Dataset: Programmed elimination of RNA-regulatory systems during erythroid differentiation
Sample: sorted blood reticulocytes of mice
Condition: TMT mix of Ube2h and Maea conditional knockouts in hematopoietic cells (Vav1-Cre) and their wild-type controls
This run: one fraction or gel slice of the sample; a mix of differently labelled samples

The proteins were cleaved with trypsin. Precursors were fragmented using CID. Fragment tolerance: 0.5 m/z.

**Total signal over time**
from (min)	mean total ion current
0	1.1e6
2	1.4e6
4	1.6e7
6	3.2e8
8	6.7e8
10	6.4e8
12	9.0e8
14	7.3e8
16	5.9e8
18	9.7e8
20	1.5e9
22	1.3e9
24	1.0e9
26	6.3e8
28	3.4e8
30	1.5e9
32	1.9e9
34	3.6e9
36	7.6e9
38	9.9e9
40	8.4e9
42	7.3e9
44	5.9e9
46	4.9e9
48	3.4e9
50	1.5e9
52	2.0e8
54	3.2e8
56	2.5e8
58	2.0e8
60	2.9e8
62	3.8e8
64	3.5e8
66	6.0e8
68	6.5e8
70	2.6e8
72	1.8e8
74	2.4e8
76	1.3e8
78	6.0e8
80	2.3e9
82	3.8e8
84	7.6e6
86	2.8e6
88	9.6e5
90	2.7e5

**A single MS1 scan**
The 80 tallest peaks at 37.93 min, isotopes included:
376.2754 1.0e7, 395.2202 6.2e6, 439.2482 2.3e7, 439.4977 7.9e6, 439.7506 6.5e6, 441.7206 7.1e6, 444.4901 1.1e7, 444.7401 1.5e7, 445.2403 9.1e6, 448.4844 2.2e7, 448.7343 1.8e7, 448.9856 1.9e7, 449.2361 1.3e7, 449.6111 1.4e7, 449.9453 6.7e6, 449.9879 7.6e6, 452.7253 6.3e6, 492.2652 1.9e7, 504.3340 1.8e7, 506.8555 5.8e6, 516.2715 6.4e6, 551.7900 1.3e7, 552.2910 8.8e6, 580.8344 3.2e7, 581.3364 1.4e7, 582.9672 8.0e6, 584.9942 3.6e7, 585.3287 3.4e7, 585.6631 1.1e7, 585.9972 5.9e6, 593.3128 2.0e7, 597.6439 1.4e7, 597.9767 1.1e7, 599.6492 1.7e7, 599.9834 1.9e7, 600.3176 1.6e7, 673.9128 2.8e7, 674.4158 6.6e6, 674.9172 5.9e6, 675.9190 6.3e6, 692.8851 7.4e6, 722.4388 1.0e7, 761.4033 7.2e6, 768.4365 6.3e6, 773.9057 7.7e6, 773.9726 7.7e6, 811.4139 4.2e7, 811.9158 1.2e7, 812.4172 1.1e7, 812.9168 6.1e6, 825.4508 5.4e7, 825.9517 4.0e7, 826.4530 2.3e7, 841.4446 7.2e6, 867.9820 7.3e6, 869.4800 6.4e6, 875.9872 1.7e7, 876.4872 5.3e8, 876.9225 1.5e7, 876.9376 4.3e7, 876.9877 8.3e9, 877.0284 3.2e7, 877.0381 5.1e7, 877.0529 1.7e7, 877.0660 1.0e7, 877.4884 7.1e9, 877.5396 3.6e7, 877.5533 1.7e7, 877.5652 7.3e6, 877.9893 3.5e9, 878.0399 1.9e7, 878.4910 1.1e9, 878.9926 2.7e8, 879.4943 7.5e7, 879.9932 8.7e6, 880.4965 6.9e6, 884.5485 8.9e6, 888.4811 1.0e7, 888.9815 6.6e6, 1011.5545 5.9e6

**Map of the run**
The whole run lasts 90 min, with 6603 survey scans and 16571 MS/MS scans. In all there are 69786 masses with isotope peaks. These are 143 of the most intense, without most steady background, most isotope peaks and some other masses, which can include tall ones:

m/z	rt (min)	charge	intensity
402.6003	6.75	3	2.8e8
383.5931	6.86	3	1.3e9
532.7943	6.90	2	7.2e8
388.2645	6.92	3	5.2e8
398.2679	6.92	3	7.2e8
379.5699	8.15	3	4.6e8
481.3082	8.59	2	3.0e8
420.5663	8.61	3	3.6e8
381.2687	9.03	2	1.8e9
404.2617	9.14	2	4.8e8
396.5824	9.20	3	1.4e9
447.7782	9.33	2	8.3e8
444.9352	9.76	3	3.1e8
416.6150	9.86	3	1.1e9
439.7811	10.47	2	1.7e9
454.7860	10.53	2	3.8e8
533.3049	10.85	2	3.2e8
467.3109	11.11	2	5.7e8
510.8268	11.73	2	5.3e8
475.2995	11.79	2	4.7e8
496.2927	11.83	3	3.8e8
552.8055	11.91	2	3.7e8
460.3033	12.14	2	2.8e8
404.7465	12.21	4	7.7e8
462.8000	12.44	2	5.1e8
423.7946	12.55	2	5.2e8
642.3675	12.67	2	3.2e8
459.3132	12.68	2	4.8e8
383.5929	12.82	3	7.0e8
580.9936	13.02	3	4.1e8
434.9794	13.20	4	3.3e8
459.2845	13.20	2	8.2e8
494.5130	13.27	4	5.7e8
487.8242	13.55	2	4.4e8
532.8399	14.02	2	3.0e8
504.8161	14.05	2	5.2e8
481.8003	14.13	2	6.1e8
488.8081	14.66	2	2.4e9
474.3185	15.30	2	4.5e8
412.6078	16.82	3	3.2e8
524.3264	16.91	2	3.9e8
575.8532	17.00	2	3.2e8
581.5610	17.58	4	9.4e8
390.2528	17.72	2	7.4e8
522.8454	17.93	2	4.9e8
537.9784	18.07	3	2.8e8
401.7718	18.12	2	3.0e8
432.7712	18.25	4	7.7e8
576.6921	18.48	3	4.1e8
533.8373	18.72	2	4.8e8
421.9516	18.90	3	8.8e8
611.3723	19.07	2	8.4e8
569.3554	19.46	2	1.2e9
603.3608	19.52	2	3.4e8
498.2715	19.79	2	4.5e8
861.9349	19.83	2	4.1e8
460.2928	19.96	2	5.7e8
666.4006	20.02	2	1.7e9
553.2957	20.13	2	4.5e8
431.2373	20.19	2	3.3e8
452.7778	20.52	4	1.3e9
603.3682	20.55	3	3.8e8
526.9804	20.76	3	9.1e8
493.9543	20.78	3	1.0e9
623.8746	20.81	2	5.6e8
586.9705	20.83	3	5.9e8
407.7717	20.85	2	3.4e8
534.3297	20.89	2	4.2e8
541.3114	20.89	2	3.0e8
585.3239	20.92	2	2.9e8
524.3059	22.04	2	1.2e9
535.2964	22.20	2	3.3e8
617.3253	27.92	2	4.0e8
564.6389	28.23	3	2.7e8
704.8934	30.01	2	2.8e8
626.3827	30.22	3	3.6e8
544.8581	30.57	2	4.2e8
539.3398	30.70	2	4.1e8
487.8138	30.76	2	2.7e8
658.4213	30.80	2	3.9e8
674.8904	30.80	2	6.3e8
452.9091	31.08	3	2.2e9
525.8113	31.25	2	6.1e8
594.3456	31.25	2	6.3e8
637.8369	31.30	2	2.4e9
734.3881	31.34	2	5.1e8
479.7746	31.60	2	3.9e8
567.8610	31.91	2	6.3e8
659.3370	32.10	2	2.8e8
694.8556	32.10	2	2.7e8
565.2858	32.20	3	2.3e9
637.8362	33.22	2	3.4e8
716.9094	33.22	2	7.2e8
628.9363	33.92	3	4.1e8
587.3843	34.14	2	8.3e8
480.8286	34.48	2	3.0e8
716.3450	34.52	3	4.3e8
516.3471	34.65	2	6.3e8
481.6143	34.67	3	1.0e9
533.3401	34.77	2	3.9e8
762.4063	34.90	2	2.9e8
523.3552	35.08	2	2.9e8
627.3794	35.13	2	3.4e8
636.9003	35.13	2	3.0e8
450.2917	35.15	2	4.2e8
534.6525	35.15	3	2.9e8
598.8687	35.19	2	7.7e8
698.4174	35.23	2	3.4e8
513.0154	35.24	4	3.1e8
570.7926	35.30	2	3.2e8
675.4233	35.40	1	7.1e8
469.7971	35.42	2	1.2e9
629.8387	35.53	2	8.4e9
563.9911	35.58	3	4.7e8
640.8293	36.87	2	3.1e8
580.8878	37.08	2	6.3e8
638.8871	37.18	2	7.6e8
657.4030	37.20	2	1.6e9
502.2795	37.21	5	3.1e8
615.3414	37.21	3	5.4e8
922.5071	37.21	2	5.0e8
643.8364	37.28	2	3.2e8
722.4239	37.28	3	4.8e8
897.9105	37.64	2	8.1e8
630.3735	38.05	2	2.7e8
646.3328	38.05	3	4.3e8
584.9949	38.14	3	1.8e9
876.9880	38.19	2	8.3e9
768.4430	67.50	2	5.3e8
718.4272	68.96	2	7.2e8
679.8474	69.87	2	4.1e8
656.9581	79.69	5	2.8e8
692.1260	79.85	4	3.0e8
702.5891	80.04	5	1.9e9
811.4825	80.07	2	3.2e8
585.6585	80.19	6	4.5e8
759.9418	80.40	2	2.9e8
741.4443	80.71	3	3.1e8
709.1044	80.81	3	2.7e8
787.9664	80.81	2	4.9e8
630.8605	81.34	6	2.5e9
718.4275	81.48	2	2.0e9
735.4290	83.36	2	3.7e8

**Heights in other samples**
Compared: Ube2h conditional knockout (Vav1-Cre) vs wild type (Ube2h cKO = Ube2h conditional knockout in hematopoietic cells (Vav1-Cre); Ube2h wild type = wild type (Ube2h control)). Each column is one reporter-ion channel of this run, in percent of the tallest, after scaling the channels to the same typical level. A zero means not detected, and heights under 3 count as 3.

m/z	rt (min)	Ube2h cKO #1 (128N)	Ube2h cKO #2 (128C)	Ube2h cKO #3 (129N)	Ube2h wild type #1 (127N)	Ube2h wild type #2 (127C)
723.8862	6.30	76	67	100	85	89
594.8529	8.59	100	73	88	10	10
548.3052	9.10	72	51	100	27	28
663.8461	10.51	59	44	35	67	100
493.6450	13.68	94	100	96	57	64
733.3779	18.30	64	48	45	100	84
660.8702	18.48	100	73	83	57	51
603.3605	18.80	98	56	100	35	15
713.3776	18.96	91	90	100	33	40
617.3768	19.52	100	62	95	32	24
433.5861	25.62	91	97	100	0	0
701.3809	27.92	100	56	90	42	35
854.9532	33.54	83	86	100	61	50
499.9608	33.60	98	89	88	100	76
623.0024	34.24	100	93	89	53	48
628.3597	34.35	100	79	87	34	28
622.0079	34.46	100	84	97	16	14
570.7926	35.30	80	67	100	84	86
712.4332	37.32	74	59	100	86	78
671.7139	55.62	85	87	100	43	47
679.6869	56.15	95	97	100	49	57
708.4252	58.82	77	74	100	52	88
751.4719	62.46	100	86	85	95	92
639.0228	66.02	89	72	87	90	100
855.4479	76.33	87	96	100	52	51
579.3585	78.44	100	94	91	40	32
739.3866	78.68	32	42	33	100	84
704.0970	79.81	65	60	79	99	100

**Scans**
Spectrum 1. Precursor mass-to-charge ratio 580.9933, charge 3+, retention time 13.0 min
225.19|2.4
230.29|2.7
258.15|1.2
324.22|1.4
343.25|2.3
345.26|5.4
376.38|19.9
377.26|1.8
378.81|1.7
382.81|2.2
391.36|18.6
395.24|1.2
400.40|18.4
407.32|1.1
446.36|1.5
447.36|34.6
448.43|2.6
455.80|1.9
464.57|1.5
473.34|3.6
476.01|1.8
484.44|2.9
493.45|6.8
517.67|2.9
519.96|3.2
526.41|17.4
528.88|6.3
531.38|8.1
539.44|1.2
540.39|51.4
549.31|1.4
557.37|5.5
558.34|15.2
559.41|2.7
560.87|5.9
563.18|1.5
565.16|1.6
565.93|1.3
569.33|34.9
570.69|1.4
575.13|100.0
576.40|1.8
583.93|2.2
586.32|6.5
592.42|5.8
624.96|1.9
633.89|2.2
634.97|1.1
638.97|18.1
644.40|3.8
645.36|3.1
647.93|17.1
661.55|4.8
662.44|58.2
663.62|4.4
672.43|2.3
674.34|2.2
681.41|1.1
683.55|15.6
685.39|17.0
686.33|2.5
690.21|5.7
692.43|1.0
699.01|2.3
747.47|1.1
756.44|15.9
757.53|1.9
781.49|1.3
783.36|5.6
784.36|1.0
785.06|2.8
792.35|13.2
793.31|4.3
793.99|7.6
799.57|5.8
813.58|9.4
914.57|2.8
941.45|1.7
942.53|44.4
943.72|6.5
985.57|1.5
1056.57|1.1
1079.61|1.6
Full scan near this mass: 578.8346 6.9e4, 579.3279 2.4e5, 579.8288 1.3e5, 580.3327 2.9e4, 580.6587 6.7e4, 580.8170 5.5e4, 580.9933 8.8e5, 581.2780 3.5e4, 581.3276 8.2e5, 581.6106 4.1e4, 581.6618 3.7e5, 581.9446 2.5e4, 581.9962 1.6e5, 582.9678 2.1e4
Ion assignments: b1 345.26, y1 376.38, y1+i 377.26, y5²⁺ 400.40, y2 447.36, y2+i 448.43, b2 473.34, y7²⁺ 493.45, y8²⁺ 528.88, b8-H2O²⁺ 531.38, b8²⁺ 540.39, y3-H2O 557.37, a3 or y3-NH3 558.34, b3-NH3 or y9-H2O²⁺ 569.33, parent-H2O³⁺ 575.13, b9²⁺ 583.93, b3 586.32, b10-H2O²⁺ 638.97, y4-H2O 644.40, b10²⁺ 647.93, y4 662.44, y4+i 663.62, b11²⁺ 683.55, b4 685.39, b4+i 686.33, y11²⁺ 699.01, b5 756.44, b5+i 757.53, y5 799.57, b6 813.58, b7 942.53, b7+i 943.72, y7 985.57, y8 1056.57, b8 1079.61
ID: [+229.1629]-DQLVAGEHSQAK[+229.1629]
Confidence: secure, 99%
Not ruled out: none close

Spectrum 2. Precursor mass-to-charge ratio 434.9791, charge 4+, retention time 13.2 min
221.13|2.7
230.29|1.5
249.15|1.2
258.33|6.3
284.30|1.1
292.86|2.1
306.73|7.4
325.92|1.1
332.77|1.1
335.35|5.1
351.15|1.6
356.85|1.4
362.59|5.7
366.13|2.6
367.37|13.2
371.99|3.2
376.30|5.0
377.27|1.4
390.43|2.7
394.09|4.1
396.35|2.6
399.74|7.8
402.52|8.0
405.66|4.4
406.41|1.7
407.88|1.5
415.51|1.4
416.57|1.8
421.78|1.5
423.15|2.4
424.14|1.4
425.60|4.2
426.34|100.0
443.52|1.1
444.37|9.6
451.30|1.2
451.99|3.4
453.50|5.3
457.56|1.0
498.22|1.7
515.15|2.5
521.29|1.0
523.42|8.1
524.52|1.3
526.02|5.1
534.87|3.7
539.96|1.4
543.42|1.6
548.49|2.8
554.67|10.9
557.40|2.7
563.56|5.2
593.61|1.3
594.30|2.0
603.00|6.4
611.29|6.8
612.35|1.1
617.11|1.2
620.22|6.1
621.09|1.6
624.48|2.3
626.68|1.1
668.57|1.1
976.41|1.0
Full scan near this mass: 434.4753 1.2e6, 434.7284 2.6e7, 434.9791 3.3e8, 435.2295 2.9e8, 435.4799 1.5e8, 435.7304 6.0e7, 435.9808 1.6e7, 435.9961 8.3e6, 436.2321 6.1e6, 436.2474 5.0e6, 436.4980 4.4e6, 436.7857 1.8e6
Ion assignments: b3²⁺ 306.73, b4²⁺ 335.35, b1 367.37, y1 376.30, y1+i 377.27, y6-H2O²⁺ 444.37, y6²⁺ 453.50, y2 523.42, y2+i 524.52, y7²⁺ 534.87, y8-H2O²⁺ or y8-NH3²⁺ 554.67, b8²⁺ 557.40, y8²⁺ 563.56, b3-H2O 594.30, y3 624.48
ID: [+229.1629]-HMNGYGSHTFK[+229.1629]
Confidence: secure, 99%
Not ruled out: none close

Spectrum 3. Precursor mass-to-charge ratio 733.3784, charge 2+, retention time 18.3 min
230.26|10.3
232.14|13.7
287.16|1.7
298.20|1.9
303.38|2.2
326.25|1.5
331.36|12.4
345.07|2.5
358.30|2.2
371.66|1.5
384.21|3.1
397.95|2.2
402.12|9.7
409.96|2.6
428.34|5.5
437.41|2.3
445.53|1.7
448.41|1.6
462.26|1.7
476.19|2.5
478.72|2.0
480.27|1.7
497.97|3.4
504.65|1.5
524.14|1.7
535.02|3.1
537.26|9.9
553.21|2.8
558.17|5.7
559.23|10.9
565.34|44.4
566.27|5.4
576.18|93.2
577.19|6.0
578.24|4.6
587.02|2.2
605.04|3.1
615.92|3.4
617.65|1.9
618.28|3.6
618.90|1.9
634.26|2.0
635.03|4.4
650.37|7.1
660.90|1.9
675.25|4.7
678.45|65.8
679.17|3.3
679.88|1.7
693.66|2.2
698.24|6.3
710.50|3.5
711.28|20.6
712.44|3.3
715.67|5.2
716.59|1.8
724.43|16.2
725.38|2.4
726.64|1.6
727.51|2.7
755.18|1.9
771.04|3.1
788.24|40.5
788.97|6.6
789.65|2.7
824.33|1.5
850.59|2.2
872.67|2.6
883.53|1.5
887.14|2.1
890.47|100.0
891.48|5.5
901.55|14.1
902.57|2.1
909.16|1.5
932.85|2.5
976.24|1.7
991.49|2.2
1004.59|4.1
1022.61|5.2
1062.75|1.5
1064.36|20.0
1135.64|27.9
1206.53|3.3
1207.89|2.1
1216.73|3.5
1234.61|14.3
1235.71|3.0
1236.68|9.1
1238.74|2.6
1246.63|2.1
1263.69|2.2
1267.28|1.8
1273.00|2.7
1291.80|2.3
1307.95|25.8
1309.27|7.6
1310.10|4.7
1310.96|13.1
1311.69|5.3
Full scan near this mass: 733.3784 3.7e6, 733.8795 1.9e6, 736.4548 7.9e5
Ion assignments: y2 232.14, b1 331.36, b2-H2O 384.21, b2 402.12, a3 537.26, y5-H2O 558.17, y5-NH3 or y10-H2O²⁺ 559.23, b3 565.34, b3+i 566.27, y5 576.18, y5+i 577.19, a4 650.37, b4 678.45, parent-H2O²⁺ 724.43, y7 788.24, b6 890.47, b6+i 891.48, y8 901.55, y8+i 902.57, b7 1004.59, y9 1064.36, y10 1135.64, b9-H2O 1216.73, b9 1234.61, b9+i 1235.71, b10 1291.80
ID: [+229.1629]-TAYLPDNTEGR
Confidence: secure, 99%
Not ruled out: none close

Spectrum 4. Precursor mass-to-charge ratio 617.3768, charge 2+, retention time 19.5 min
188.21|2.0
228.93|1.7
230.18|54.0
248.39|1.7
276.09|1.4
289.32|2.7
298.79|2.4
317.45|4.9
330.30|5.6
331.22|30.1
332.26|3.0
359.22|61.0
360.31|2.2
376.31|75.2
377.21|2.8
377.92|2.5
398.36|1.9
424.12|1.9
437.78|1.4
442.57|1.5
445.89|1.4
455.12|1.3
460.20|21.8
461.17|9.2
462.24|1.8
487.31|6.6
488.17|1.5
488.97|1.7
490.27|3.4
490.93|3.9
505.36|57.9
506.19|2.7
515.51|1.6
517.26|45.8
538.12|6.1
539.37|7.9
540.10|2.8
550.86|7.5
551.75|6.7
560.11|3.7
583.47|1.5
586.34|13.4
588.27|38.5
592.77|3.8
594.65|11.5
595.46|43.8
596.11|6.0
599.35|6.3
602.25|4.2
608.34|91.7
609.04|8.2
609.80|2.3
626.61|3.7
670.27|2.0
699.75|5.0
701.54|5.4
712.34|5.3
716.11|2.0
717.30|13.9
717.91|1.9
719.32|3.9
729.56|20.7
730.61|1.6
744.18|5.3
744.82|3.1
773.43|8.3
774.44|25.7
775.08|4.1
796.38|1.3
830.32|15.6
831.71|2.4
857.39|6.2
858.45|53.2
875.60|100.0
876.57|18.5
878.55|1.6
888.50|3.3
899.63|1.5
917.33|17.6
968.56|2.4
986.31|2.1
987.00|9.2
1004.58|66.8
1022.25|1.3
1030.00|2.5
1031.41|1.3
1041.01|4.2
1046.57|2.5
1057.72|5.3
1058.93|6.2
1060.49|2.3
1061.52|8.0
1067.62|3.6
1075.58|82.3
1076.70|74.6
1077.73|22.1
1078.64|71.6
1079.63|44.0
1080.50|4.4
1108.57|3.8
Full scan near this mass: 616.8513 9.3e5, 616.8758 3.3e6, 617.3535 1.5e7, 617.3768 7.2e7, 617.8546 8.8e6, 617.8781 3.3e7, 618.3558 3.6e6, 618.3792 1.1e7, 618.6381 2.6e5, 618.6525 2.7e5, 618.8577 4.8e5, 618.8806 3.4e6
Ion assignments: a1 331.22, b1 359.22, b1+i 360.31, y1 376.31, y1+i 377.21, b2 460.20, b2+i 461.17, y2-H2O 487.31, y2-H2O+i 488.17, y2 505.36, y2+i 506.19, b3 517.26, parent-H2O²⁺ 608.34, y4 717.30, b5 729.56, b5+i 730.61, y5 774.44, b6 858.45, y6 875.60, y6+i 876.57
ID: [+229.1629]-ETGVIEK[+229.1629]
Confidence: favoured, 80%
Not ruled out: none close

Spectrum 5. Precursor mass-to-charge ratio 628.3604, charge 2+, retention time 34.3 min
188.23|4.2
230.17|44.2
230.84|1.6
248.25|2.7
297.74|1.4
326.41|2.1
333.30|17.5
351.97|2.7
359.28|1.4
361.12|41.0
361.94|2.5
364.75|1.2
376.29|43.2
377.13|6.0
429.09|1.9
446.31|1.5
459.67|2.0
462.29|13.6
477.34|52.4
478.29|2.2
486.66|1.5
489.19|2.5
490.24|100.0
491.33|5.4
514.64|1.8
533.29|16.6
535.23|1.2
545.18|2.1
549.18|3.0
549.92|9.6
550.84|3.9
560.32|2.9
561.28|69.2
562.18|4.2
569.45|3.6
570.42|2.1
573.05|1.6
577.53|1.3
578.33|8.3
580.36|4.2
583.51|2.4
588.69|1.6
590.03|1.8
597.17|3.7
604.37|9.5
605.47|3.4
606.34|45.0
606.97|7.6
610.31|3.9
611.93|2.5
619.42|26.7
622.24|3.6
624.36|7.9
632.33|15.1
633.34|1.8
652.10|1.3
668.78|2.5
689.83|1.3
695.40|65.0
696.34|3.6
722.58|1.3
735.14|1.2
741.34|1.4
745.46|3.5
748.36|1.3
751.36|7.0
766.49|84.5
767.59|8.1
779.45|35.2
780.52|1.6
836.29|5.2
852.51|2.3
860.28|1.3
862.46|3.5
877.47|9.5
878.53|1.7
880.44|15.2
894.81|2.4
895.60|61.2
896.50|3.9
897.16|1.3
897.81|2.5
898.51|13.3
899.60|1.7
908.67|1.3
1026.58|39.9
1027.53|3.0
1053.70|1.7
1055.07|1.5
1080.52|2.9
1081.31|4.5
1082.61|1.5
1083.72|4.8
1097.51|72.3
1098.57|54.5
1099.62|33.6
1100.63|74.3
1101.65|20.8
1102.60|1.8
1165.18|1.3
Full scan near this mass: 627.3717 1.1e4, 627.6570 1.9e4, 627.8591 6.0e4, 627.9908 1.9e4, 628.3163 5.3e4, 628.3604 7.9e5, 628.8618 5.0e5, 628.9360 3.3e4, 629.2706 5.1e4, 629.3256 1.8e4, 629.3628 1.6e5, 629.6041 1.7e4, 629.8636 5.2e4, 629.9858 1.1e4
Ion assignments: a1 333.30, b1 361.12, b1+i 361.94, y1 376.29, y1+i 377.13, a2 462.29, y2 477.34, y2+i 478.29, b2 490.24, b2+i 491.33, a3 533.29, b3 561.28, b3+i 562.18, a4 604.37, parent-H2O²⁺ 619.42, y3 624.36, b4 632.33, b4+i 633.34, y4 695.40, y4+i 696.34, y5 766.49, y5+i 767.59, b5 779.45, b5+i 780.52, a6 852.51, b6-H2O 862.46, y6-H2O 877.47, b6 880.44, y6 895.60, y6+i 896.50
ID: [+229.1629]-MEAAFTK[+229.1629]
Confidence: secure, 99%
Not ruled out: none close

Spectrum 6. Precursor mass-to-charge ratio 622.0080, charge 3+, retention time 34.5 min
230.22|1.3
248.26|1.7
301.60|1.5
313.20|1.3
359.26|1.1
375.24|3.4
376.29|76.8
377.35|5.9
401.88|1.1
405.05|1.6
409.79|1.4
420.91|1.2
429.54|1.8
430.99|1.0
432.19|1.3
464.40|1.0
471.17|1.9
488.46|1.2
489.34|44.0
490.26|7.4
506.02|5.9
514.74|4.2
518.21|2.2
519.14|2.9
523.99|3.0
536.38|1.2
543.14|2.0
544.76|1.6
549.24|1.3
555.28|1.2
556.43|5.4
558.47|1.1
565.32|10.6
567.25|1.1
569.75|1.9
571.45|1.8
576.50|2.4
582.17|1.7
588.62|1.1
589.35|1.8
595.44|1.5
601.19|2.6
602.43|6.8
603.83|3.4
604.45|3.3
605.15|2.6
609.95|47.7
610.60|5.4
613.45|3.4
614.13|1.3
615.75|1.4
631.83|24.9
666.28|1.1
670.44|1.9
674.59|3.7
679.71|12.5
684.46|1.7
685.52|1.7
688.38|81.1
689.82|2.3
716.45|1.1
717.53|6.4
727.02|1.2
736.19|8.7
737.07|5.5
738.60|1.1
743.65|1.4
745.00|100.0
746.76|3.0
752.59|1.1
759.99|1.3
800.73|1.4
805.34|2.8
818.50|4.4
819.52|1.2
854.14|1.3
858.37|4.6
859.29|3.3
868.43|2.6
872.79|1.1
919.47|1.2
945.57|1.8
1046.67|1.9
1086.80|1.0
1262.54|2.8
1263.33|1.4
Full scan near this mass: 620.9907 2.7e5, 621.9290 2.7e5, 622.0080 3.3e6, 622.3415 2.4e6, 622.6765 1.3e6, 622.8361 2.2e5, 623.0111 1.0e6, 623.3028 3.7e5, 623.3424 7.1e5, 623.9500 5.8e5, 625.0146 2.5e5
Ion assignments: y1 376.29, y1+i 377.35, y2 489.34, y2+i 490.26, b9-H2O²⁺ 514.74, b3 519.14, b10-H2O²⁺ 565.32, y3 602.43, b11²⁺ 631.83, b12-H2O²⁺ or b12-NH3²⁺ 679.71, b12²⁺ 688.38, y4 717.53, b13-H2O²⁺ 736.19, b13²⁺ 745.00, y5 818.50, y5+i 819.52, b7 858.37, b7+i 859.29, b11 1262.54
ID: [+229.1629]-DSSGPANSTTDLLK[+229.1629]
Confidence: secure, 99%
Not ruled out: none close

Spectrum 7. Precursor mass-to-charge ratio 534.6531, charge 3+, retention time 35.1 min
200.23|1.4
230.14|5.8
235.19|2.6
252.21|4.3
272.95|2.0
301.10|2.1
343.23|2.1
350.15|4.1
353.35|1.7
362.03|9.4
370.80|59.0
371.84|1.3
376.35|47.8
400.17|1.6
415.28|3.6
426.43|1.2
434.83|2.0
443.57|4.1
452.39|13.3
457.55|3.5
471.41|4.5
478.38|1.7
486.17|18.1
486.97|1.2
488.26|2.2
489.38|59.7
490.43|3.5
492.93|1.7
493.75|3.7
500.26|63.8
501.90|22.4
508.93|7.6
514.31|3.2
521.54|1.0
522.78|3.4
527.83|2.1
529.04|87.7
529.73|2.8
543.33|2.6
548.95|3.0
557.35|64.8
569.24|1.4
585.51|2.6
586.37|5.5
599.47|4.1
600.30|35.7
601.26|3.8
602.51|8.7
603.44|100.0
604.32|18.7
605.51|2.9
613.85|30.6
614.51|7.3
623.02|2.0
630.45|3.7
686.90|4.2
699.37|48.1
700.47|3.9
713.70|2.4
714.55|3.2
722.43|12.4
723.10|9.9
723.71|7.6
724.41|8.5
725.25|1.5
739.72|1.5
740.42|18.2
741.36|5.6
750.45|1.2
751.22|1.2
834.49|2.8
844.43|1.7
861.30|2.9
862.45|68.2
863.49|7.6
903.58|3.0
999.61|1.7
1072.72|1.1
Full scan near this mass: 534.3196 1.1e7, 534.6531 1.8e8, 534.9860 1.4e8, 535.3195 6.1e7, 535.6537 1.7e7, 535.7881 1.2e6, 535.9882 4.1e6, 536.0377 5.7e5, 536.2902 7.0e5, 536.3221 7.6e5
Ion assignments: b1 343.23, b5²⁺ 350.15, y4²⁺ 370.80, y1 376.35, y5²⁺ 452.39, y2 489.38, y2+i 490.43, b7²⁺ 500.26, y6²⁺ 501.90, b8²⁺ 557.35, y3-NH3 586.37, b4 600.30, b4+i 601.26, y3 603.44, y3+i 604.32, b9²⁺ 613.85, y9²⁺ 630.45, b5 699.37, b5+i 700.47, y4-H2O 722.43, y4 740.42, y4+i 741.36, b6 862.45, b6+i 863.49, y5 903.58
ID: [+229.1629]-IGAEVYHNLK[+229.1629]
Confidence: secure, 99%
Not ruled out: none close

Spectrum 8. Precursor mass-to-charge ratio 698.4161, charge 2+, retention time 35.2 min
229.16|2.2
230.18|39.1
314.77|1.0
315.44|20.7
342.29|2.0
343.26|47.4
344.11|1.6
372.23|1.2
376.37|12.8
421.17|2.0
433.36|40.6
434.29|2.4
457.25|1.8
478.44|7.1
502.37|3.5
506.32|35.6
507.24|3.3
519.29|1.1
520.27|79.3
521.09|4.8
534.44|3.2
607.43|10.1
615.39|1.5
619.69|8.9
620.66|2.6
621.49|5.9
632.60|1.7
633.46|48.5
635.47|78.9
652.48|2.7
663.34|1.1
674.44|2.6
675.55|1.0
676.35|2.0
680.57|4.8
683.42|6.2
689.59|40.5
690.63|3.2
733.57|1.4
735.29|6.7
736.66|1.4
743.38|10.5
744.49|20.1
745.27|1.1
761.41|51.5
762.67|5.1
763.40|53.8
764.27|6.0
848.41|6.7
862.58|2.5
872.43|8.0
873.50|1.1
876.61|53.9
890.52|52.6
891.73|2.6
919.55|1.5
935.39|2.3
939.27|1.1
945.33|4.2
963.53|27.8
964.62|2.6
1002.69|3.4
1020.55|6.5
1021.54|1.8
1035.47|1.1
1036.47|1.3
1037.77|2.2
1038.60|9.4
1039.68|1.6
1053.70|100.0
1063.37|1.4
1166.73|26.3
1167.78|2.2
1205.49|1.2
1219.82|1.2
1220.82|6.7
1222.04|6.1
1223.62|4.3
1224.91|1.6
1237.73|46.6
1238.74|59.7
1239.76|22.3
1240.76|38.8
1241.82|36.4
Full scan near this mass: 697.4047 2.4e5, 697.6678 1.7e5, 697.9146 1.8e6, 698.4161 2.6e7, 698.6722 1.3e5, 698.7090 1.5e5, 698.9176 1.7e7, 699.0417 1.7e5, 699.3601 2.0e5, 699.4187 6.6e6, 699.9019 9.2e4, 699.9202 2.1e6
Ion assignments: a1 315.44, b1 343.26, y1 376.37, y2 433.36, y2+i 434.29, a2 478.44, y3-H2O 502.37, b2 506.32, b2+i 507.24, y3 520.27, y3+i 521.09, a3 607.43, y4 633.46, b3 635.47, parent-H2O²⁺ 689.59, y5-H2O 743.38, y5-NH3 744.49, y5 761.41, b4 763.40, b4+i 764.27, y6-H2O 872.43, b5 876.61, y6 890.52, b6 963.53, b6+i 964.62, b7-H2O 1002.69, b7 1020.55, b7+i 1021.54, y7 1053.70
ID: [+229.1629]-LYEQLSGK[+229.1629]
Confidence: secure, 99%
Not ruled out: none close

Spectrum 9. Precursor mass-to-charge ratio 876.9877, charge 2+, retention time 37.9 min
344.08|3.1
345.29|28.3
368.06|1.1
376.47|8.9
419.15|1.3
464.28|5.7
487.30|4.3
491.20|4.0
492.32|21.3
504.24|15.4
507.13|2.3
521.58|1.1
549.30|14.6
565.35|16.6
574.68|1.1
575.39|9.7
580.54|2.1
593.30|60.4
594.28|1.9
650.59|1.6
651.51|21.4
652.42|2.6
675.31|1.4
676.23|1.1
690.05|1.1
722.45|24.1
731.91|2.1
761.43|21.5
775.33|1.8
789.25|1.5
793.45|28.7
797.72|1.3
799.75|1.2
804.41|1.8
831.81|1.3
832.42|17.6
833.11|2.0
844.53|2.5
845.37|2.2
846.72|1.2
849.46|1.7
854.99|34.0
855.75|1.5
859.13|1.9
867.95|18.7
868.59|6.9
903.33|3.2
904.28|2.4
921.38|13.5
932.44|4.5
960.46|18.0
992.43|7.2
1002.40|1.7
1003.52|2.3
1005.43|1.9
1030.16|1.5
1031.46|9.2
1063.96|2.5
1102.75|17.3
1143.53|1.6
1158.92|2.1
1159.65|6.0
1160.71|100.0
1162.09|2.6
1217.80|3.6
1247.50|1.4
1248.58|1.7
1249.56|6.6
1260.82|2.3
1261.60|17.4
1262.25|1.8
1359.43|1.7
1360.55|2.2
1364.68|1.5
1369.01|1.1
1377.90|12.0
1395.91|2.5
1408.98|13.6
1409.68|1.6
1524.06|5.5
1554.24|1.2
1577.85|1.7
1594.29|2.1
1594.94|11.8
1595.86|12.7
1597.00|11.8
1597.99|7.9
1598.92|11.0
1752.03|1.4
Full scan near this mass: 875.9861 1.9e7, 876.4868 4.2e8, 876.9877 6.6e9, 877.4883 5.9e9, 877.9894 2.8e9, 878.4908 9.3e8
Ion assignments: b1 345.29, y1 376.47, a2 464.28, y2-NH3 487.30, b2 492.32, y2 504.24, a3 565.35, b3-H2O 575.39, b3 593.30, b3+i 594.28, y3 651.51, y3+i 652.42, y4 722.45, b5 761.43, y5 793.45, b6 832.42, parent-H2O²⁺ 867.95, y6 921.38, a7 932.44, b7 960.46, y7 992.43, a8 1003.52, b8 1031.46, b9 1102.75, y9 1160.71, b10 1249.56, y10 1261.60, b11-NH3 1360.55, b11 1377.90, y11 1408.98
ID: [+229.1629]-DFTPAAQAAFQK[+229.1629]
Confidence: secure, 99%
Not ruled out: none close

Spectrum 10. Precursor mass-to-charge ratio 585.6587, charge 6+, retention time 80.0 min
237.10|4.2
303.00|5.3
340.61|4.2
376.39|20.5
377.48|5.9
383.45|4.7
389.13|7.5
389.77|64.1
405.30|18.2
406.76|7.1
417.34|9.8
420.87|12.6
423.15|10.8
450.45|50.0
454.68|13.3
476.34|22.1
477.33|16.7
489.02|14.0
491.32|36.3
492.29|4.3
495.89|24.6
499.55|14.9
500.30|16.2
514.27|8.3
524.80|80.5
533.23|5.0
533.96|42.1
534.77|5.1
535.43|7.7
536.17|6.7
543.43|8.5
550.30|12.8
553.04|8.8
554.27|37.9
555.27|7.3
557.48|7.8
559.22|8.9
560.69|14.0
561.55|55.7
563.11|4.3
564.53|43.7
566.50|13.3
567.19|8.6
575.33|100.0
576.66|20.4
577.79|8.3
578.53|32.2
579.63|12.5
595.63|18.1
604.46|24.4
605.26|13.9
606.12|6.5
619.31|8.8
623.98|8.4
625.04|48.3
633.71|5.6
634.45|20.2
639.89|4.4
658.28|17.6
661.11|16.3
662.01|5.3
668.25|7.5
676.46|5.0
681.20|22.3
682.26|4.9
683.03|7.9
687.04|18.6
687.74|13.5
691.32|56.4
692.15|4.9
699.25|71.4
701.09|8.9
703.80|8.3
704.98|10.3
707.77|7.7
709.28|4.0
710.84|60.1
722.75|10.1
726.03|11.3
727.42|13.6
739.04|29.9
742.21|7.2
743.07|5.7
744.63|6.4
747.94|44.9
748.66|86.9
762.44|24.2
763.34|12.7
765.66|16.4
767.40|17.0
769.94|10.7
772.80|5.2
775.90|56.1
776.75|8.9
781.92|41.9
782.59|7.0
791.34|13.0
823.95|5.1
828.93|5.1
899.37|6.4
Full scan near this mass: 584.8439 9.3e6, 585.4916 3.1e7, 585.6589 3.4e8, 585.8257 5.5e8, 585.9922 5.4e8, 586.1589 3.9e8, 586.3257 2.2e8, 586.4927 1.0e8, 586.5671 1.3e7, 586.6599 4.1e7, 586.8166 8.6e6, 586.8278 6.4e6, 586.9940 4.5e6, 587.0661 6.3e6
Ion assignments: y1 376.39, y1+i 377.48, b5²⁺ 420.87, y6²⁺ 450.45, y2 491.32, y2+i 492.29, b7²⁺ 533.96, b3 543.43, y3 604.46, y4 691.32, y4+i 692.15, b17³⁺ 699.25, y18³⁺ 710.84, b11²⁺ 726.03, y19³⁺ 748.66, y5 762.44, y5+i 763.34, y12²⁺ 765.66, b19³⁺ 781.92
ID: [+229.1629]-LLSHC[+57.0215]LLVTLASHHPADFTPAVHASLDK[+229.1629]
Confidence: secure, 99%
Not ruled out: none close

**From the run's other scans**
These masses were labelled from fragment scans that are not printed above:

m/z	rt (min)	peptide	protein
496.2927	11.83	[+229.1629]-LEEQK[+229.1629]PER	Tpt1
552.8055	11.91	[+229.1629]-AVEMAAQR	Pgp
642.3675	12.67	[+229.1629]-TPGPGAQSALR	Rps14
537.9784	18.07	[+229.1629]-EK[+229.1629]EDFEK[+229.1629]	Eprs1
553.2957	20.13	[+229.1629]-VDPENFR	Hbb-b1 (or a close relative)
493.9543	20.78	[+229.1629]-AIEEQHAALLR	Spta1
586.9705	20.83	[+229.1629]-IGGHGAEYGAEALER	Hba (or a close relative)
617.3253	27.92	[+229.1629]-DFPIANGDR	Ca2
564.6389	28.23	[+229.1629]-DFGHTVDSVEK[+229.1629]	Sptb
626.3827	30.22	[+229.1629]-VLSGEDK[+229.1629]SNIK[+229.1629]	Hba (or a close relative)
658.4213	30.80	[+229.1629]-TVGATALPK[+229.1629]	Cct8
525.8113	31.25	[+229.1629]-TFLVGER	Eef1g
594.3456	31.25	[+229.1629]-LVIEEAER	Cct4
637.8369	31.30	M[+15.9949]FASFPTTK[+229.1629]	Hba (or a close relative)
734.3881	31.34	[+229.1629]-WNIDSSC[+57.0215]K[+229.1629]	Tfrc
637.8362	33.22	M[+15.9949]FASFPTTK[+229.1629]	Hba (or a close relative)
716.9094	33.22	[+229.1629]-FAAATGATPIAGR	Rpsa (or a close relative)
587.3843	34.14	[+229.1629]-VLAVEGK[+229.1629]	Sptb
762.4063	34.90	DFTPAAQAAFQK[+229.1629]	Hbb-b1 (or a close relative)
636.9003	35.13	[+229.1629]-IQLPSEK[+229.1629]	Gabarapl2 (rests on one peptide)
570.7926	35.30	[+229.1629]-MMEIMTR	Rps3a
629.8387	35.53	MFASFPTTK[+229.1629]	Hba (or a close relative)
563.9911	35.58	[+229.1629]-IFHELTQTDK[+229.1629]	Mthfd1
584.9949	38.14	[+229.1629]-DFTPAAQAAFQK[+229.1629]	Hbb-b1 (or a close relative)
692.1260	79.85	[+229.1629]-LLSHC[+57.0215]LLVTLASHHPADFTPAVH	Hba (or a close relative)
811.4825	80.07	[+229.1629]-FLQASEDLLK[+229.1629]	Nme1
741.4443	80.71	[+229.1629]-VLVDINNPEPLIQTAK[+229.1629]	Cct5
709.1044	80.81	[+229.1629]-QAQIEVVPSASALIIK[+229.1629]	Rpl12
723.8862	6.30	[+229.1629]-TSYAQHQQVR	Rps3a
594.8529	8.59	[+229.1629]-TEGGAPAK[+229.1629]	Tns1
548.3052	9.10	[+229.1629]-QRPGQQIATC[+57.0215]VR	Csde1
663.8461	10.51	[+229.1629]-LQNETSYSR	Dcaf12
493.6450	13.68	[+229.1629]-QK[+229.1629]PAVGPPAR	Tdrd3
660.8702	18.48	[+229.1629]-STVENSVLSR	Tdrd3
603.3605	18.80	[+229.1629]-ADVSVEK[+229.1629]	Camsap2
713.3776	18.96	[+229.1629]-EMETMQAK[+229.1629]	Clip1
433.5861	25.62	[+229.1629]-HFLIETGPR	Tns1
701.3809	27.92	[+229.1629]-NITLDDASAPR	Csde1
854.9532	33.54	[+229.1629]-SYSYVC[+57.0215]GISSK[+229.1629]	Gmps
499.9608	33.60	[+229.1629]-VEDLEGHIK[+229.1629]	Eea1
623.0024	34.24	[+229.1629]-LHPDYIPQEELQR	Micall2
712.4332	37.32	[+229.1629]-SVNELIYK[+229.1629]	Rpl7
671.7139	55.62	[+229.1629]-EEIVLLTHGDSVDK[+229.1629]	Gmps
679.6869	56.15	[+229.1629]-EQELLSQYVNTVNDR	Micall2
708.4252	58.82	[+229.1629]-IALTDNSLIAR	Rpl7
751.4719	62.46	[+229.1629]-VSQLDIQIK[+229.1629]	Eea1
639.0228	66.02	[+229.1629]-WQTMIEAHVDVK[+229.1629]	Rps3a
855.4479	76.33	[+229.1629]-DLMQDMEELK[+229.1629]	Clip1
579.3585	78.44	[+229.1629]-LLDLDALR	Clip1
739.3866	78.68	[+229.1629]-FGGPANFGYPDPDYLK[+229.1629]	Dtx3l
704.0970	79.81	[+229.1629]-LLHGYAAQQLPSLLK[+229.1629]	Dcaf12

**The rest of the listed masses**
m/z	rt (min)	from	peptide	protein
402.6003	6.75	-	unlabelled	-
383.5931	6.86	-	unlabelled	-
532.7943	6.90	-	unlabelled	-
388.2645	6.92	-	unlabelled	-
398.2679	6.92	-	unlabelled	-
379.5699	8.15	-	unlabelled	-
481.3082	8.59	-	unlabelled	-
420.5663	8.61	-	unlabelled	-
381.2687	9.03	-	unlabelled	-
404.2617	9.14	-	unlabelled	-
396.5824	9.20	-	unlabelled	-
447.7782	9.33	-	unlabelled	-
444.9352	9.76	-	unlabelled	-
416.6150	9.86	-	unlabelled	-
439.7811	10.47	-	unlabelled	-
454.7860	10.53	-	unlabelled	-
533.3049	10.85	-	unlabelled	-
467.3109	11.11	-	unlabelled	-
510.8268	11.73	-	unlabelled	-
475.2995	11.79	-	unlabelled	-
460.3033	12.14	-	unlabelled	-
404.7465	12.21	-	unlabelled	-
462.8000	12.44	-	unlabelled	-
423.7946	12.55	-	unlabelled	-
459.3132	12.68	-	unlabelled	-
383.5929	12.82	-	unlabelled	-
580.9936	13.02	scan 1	[+229.1629]-DQLVAGEHSQAK[+229.1629]	Spta1
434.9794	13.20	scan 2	[+229.1629]-HMNGYGSHTFK[+229.1629]	Cat
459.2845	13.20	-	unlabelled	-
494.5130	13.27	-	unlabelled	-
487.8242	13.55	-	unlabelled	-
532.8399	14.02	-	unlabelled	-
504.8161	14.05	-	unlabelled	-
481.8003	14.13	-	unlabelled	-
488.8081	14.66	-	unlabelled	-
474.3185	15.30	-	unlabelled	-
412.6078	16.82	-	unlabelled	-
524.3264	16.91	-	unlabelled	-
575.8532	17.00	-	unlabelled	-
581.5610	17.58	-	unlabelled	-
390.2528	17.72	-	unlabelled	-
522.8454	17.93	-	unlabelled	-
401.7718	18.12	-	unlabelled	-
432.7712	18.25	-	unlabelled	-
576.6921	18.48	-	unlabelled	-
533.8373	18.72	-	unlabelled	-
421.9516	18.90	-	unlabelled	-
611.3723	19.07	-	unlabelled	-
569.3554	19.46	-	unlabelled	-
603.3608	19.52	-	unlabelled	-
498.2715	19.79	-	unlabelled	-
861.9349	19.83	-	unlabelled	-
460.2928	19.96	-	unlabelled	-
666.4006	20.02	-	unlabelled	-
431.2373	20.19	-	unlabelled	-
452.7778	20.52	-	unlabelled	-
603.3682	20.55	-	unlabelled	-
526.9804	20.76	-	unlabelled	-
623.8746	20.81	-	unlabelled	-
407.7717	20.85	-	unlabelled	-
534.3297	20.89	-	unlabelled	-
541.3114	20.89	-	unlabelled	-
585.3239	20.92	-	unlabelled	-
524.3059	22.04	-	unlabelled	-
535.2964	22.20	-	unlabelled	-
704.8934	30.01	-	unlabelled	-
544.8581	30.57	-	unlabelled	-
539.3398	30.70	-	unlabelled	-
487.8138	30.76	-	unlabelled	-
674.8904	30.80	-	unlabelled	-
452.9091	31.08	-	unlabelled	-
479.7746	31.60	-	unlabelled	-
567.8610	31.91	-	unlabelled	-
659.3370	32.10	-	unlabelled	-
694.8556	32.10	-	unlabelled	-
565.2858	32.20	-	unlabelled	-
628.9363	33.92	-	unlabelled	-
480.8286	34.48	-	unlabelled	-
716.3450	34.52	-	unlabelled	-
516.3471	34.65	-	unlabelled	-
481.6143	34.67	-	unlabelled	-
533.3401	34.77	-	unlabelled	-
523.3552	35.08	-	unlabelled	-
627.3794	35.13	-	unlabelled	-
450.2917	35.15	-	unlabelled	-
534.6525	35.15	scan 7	[+229.1629]-IGAEVYHNLK[+229.1629]	Eno1
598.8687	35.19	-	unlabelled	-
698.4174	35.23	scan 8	[+229.1629]-LYEQLSGK[+229.1629]	Pebp1
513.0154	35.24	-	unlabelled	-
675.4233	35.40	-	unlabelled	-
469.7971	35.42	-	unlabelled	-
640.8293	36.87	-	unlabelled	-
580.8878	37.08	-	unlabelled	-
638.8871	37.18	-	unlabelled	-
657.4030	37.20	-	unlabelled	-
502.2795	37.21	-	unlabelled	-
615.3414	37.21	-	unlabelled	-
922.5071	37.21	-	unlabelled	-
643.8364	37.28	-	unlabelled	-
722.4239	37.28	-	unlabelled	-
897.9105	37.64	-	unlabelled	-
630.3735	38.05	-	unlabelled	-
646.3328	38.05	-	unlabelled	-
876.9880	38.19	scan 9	[+229.1629]-DFTPAAQAAFQK[+229.1629]	Hbb-b1 (or a close relative)
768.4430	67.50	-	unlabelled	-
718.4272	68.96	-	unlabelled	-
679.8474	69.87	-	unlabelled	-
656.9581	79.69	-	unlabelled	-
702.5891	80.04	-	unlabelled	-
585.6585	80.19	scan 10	[+229.1629]-LLSHC[+57.0215]LLVTLASHHPADFTPAVHASLDK[+229.1629]	Hba (or a close relative)
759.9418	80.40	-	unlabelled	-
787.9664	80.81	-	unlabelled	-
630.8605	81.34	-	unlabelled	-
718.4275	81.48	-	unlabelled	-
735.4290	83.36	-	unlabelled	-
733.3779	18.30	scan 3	[+229.1629]-TAYLPDNTEGR	Dtx3l
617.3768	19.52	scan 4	[+229.1629]-ETGVIEK[+229.1629] (uncertain)	Csde1, if the peptide is right
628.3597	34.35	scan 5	[+229.1629]-MEAAFTK[+229.1629]	Camsap2
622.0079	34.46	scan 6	[+229.1629]-DSSGPANSTTDLLK[+229.1629]	Tns1

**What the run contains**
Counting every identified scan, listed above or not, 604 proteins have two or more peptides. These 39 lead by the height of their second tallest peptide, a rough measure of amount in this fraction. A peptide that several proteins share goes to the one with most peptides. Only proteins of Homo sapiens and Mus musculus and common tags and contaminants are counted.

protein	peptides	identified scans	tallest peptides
Hemoglobin subunit alpha (Hba, P01942)	32	97	8.4e9 5.9e8 4.5e8
Hemoglobin subunit beta-1 (Hbb-b1, P02088)	29	97	8.3e9 4.5e8 2.7e8
Spectrin alpha chain, erythrocytic 1 (Spta1, P08032)	21	28	1.0e9 4.1e8 1.0e8
Spectrin beta chain, erythrocytic (Sptb, P15508)	17	22	8.3e8 2.7e8 1.6e8
Catalase (Cat, P24270)	8	9	3.3e8 2.1e8 1.2e8
Elongation factor 1-gamma (Eef1g, Q9D8N0)	6	8	6.1e8 1.5e8 1.2e8
Alpha-enolase (Eno1, P17182)	6	10	2.9e8 1.3e8 2.4e7
T-complex protein 1 subunit theta (Cct8, P42932)	3	4	3.9e8 1.3e8 2.2e6
Aldehyde dehydrogenase 1A1 (Aldh1a1, P24549)	4	7	2.2e8 1.2e8 4.3e6
C-1-tetrahydrofolate synthase, cytoplasmic (Mthfd1, Q922D8)	5	5	4.7e8 1.0e8 1.1e7
Stress-induced-phosphoprotein 1 (Stip1, Q60864)	3	3	1.7e8 1.0e8 7.9e6
Elongation factor 1-alpha 1 (Eef1a1, P10126) (or a close relative)	4	4	1.7e8 8.6e7 1.3e7
Large ribosomal subunit protein uL1 (Rpl10a, P53026)	4	7	1.3e8 8.5e7 9.0e6
Ankyrin-1 (Ank1, Q02357)	13	15	1.1e8 7.7e7 4.5e7
Protein 4.1 (Epb41, P48193)	7	7	1.9e8 7.4e7 2.2e7
Band 3 anion transport protein (Slc4a1, P04919)	9	12	1.6e8 7.2e7 3.4e7
SERPINE1 mRNA-binding protein 1 (Serbp1, Q9CY58)	5	7	1.2e8 7.2e7 4.8e7
Keratin, type II cytoskeletal 5 (KRT5, P13647, Homo sapiens), a common contaminant	2	2	1.1e8 7.2e7
Large ribosomal subunit protein eL33 (Rpl35a, O55142)	2	2	9.4e7 7.0e7
14-3-3 protein epsilon (Ywhae, P62259)	5	16	7.5e7 6.7e7 1.4e7
Actin, cytoplasmic 2 (Actg1, P63260) (or a close relative)	7	12	6.1e8 6.6e7 1.4e7
Bifunctional glutamate/proline--tRNA ligase (Eprs1, Q8CGC7)	8	10	2.8e8 6.6e7 5.4e7
Large ribosomal subunit protein eL8 (Rpl7a, P12970)	3	4	1.0e8 6.5e7 6.9e6
Tripeptidyl-peptidase 2 (Tpp2, Q64514)	6	6	7.3e7 6.2e7 2.7e7
Transferrin receptor protein 1 (Tfrc, Q62351)	8	19	5.1e8 6.1e7 5.4e6
GTPase-activating protein and VPS9 domain-containing protein 1 (Gapvd1, Q6PAR5)	6	8	3.6e8 5.6e7 1.6e7
ATP-binding cassette sub-family E member 1 (Abce1, P61222)	4	4	9.0e7 5.4e7 8.8e6
Fructose-bisphosphate aldolase A (Aldoa, P05064)	4	4	3.4e8 5.0e7 5.0e7
Eukaryotic translation initiation factor 3 subunit B (Eif3b, Q8JZQ9)	7	7	1.2e8 4.9e7 1.5e7
Large ribosomal subunit protein eL6 (Rpl6, P47911)	3	4	8.4e7 4.8e7 5.5e6
T-complex protein 1 subunit zeta (Cct6a, P80317)	6	6	5.5e7 4.7e7 3.0e7
T-complex protein 1 subunit epsilon (Cct5, P80316)	3	4	3.1e8 4.7e7 1.8e6
T-complex protein 1 subunit gamma (Cct3, P80318)	5	7	1.2e8 4.6e7 2.3e7
Eukaryotic translation initiation factor 3 subunit H (Eif3h, Q91WK2)	5	7	5.3e7 4.6e7 3.4e7
Glyceraldehyde-3-phosphate dehydrogenase (Gapdh, P16858)	6	9	2.6e8 4.4e7 4.0e7
Trifunctional purine biosynthetic protein adenosine-3 (Gart, Q64737)	4	5	5.8e7 4.3e7 1.1e7
Carbonic anhydrase 2 (Ca2, P00920)	8	13	4.0e8 3.9e7 1.2e7
Protease 1 (P15636, Achromobacter lyticus), a common contaminant	8	10	5.1e7 3.9e7 1.7e7
Cytosolic 5'-nucleotidase 3A (Nt5c3a, Q9D020)	4	4	1.2e8 3.9e7 3.1e6

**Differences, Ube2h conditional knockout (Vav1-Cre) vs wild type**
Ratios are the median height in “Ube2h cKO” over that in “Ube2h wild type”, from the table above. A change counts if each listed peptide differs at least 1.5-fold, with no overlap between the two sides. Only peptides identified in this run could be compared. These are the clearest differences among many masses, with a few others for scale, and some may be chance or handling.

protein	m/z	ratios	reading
Tensin-1 (Tns1, E9Q0S6)	622.0079, 594.8529, 433.5861	6.5, 8.8, over 32	more in Ube2h cKO
Calmodulin-regulated spectrin-associated protein 2 (Camsap2, Q8C1B1)	628.3597, 603.3605	2.8, 3.9	more in Ube2h cKO
Cold shock domain-containing protein E1 (Csde1, Q91W50)	617.3768, 701.3809, 548.3052	3.4, 2.3, 2.6	more in Ube2h cKO
CAP-Gly domain-containing linker protein 1 (Clip1, Q922J3)	713.3776, 579.3585, 855.4479	2.5, 2.6, 1.9	more in Ube2h cKO
MICAL-like protein 2 (Micall2, Q3TN34)	623.0024, 679.6869	1.8, 1.8	more in Ube2h cKO
GMP synthase [glutamine-hydrolyzing] (Gmps, Q3THK7)	854.9532, 671.7139	1.55, 1.9	more in Ube2h cKO
Tudor domain-containing protein 3 (Tdrd3, Q91W18)	493.6450, 660.8702	1.6, 1.54	more in Ube2h cKO
Large ribosomal subunit protein uL30 (Rpl7, P14148)	712.4332, 708.4252	0.9, 1.1	not clearly different
Early endosome antigen 1 (Eea1, Q8BL66)	499.9608, 751.4719	1, 0.92	not clearly different
Small ribosomal subunit protein eS1 (Rps3a, P97351)	570.7926, 639.0228, 723.8862	0.94, 0.92, 0.87	not clearly different
DDB1- and CUL4-associated factor 12 (Dcaf12, Q8BGZ3)	663.8461, 704.0970	0.53, 0.65	less in Ube2h cKO
E3 ubiquitin-protein ligase DTX3L (Dtx3l, Q3UIR3)	733.3779, 739.3866	0.52, 0.36	less in Ube2h cKO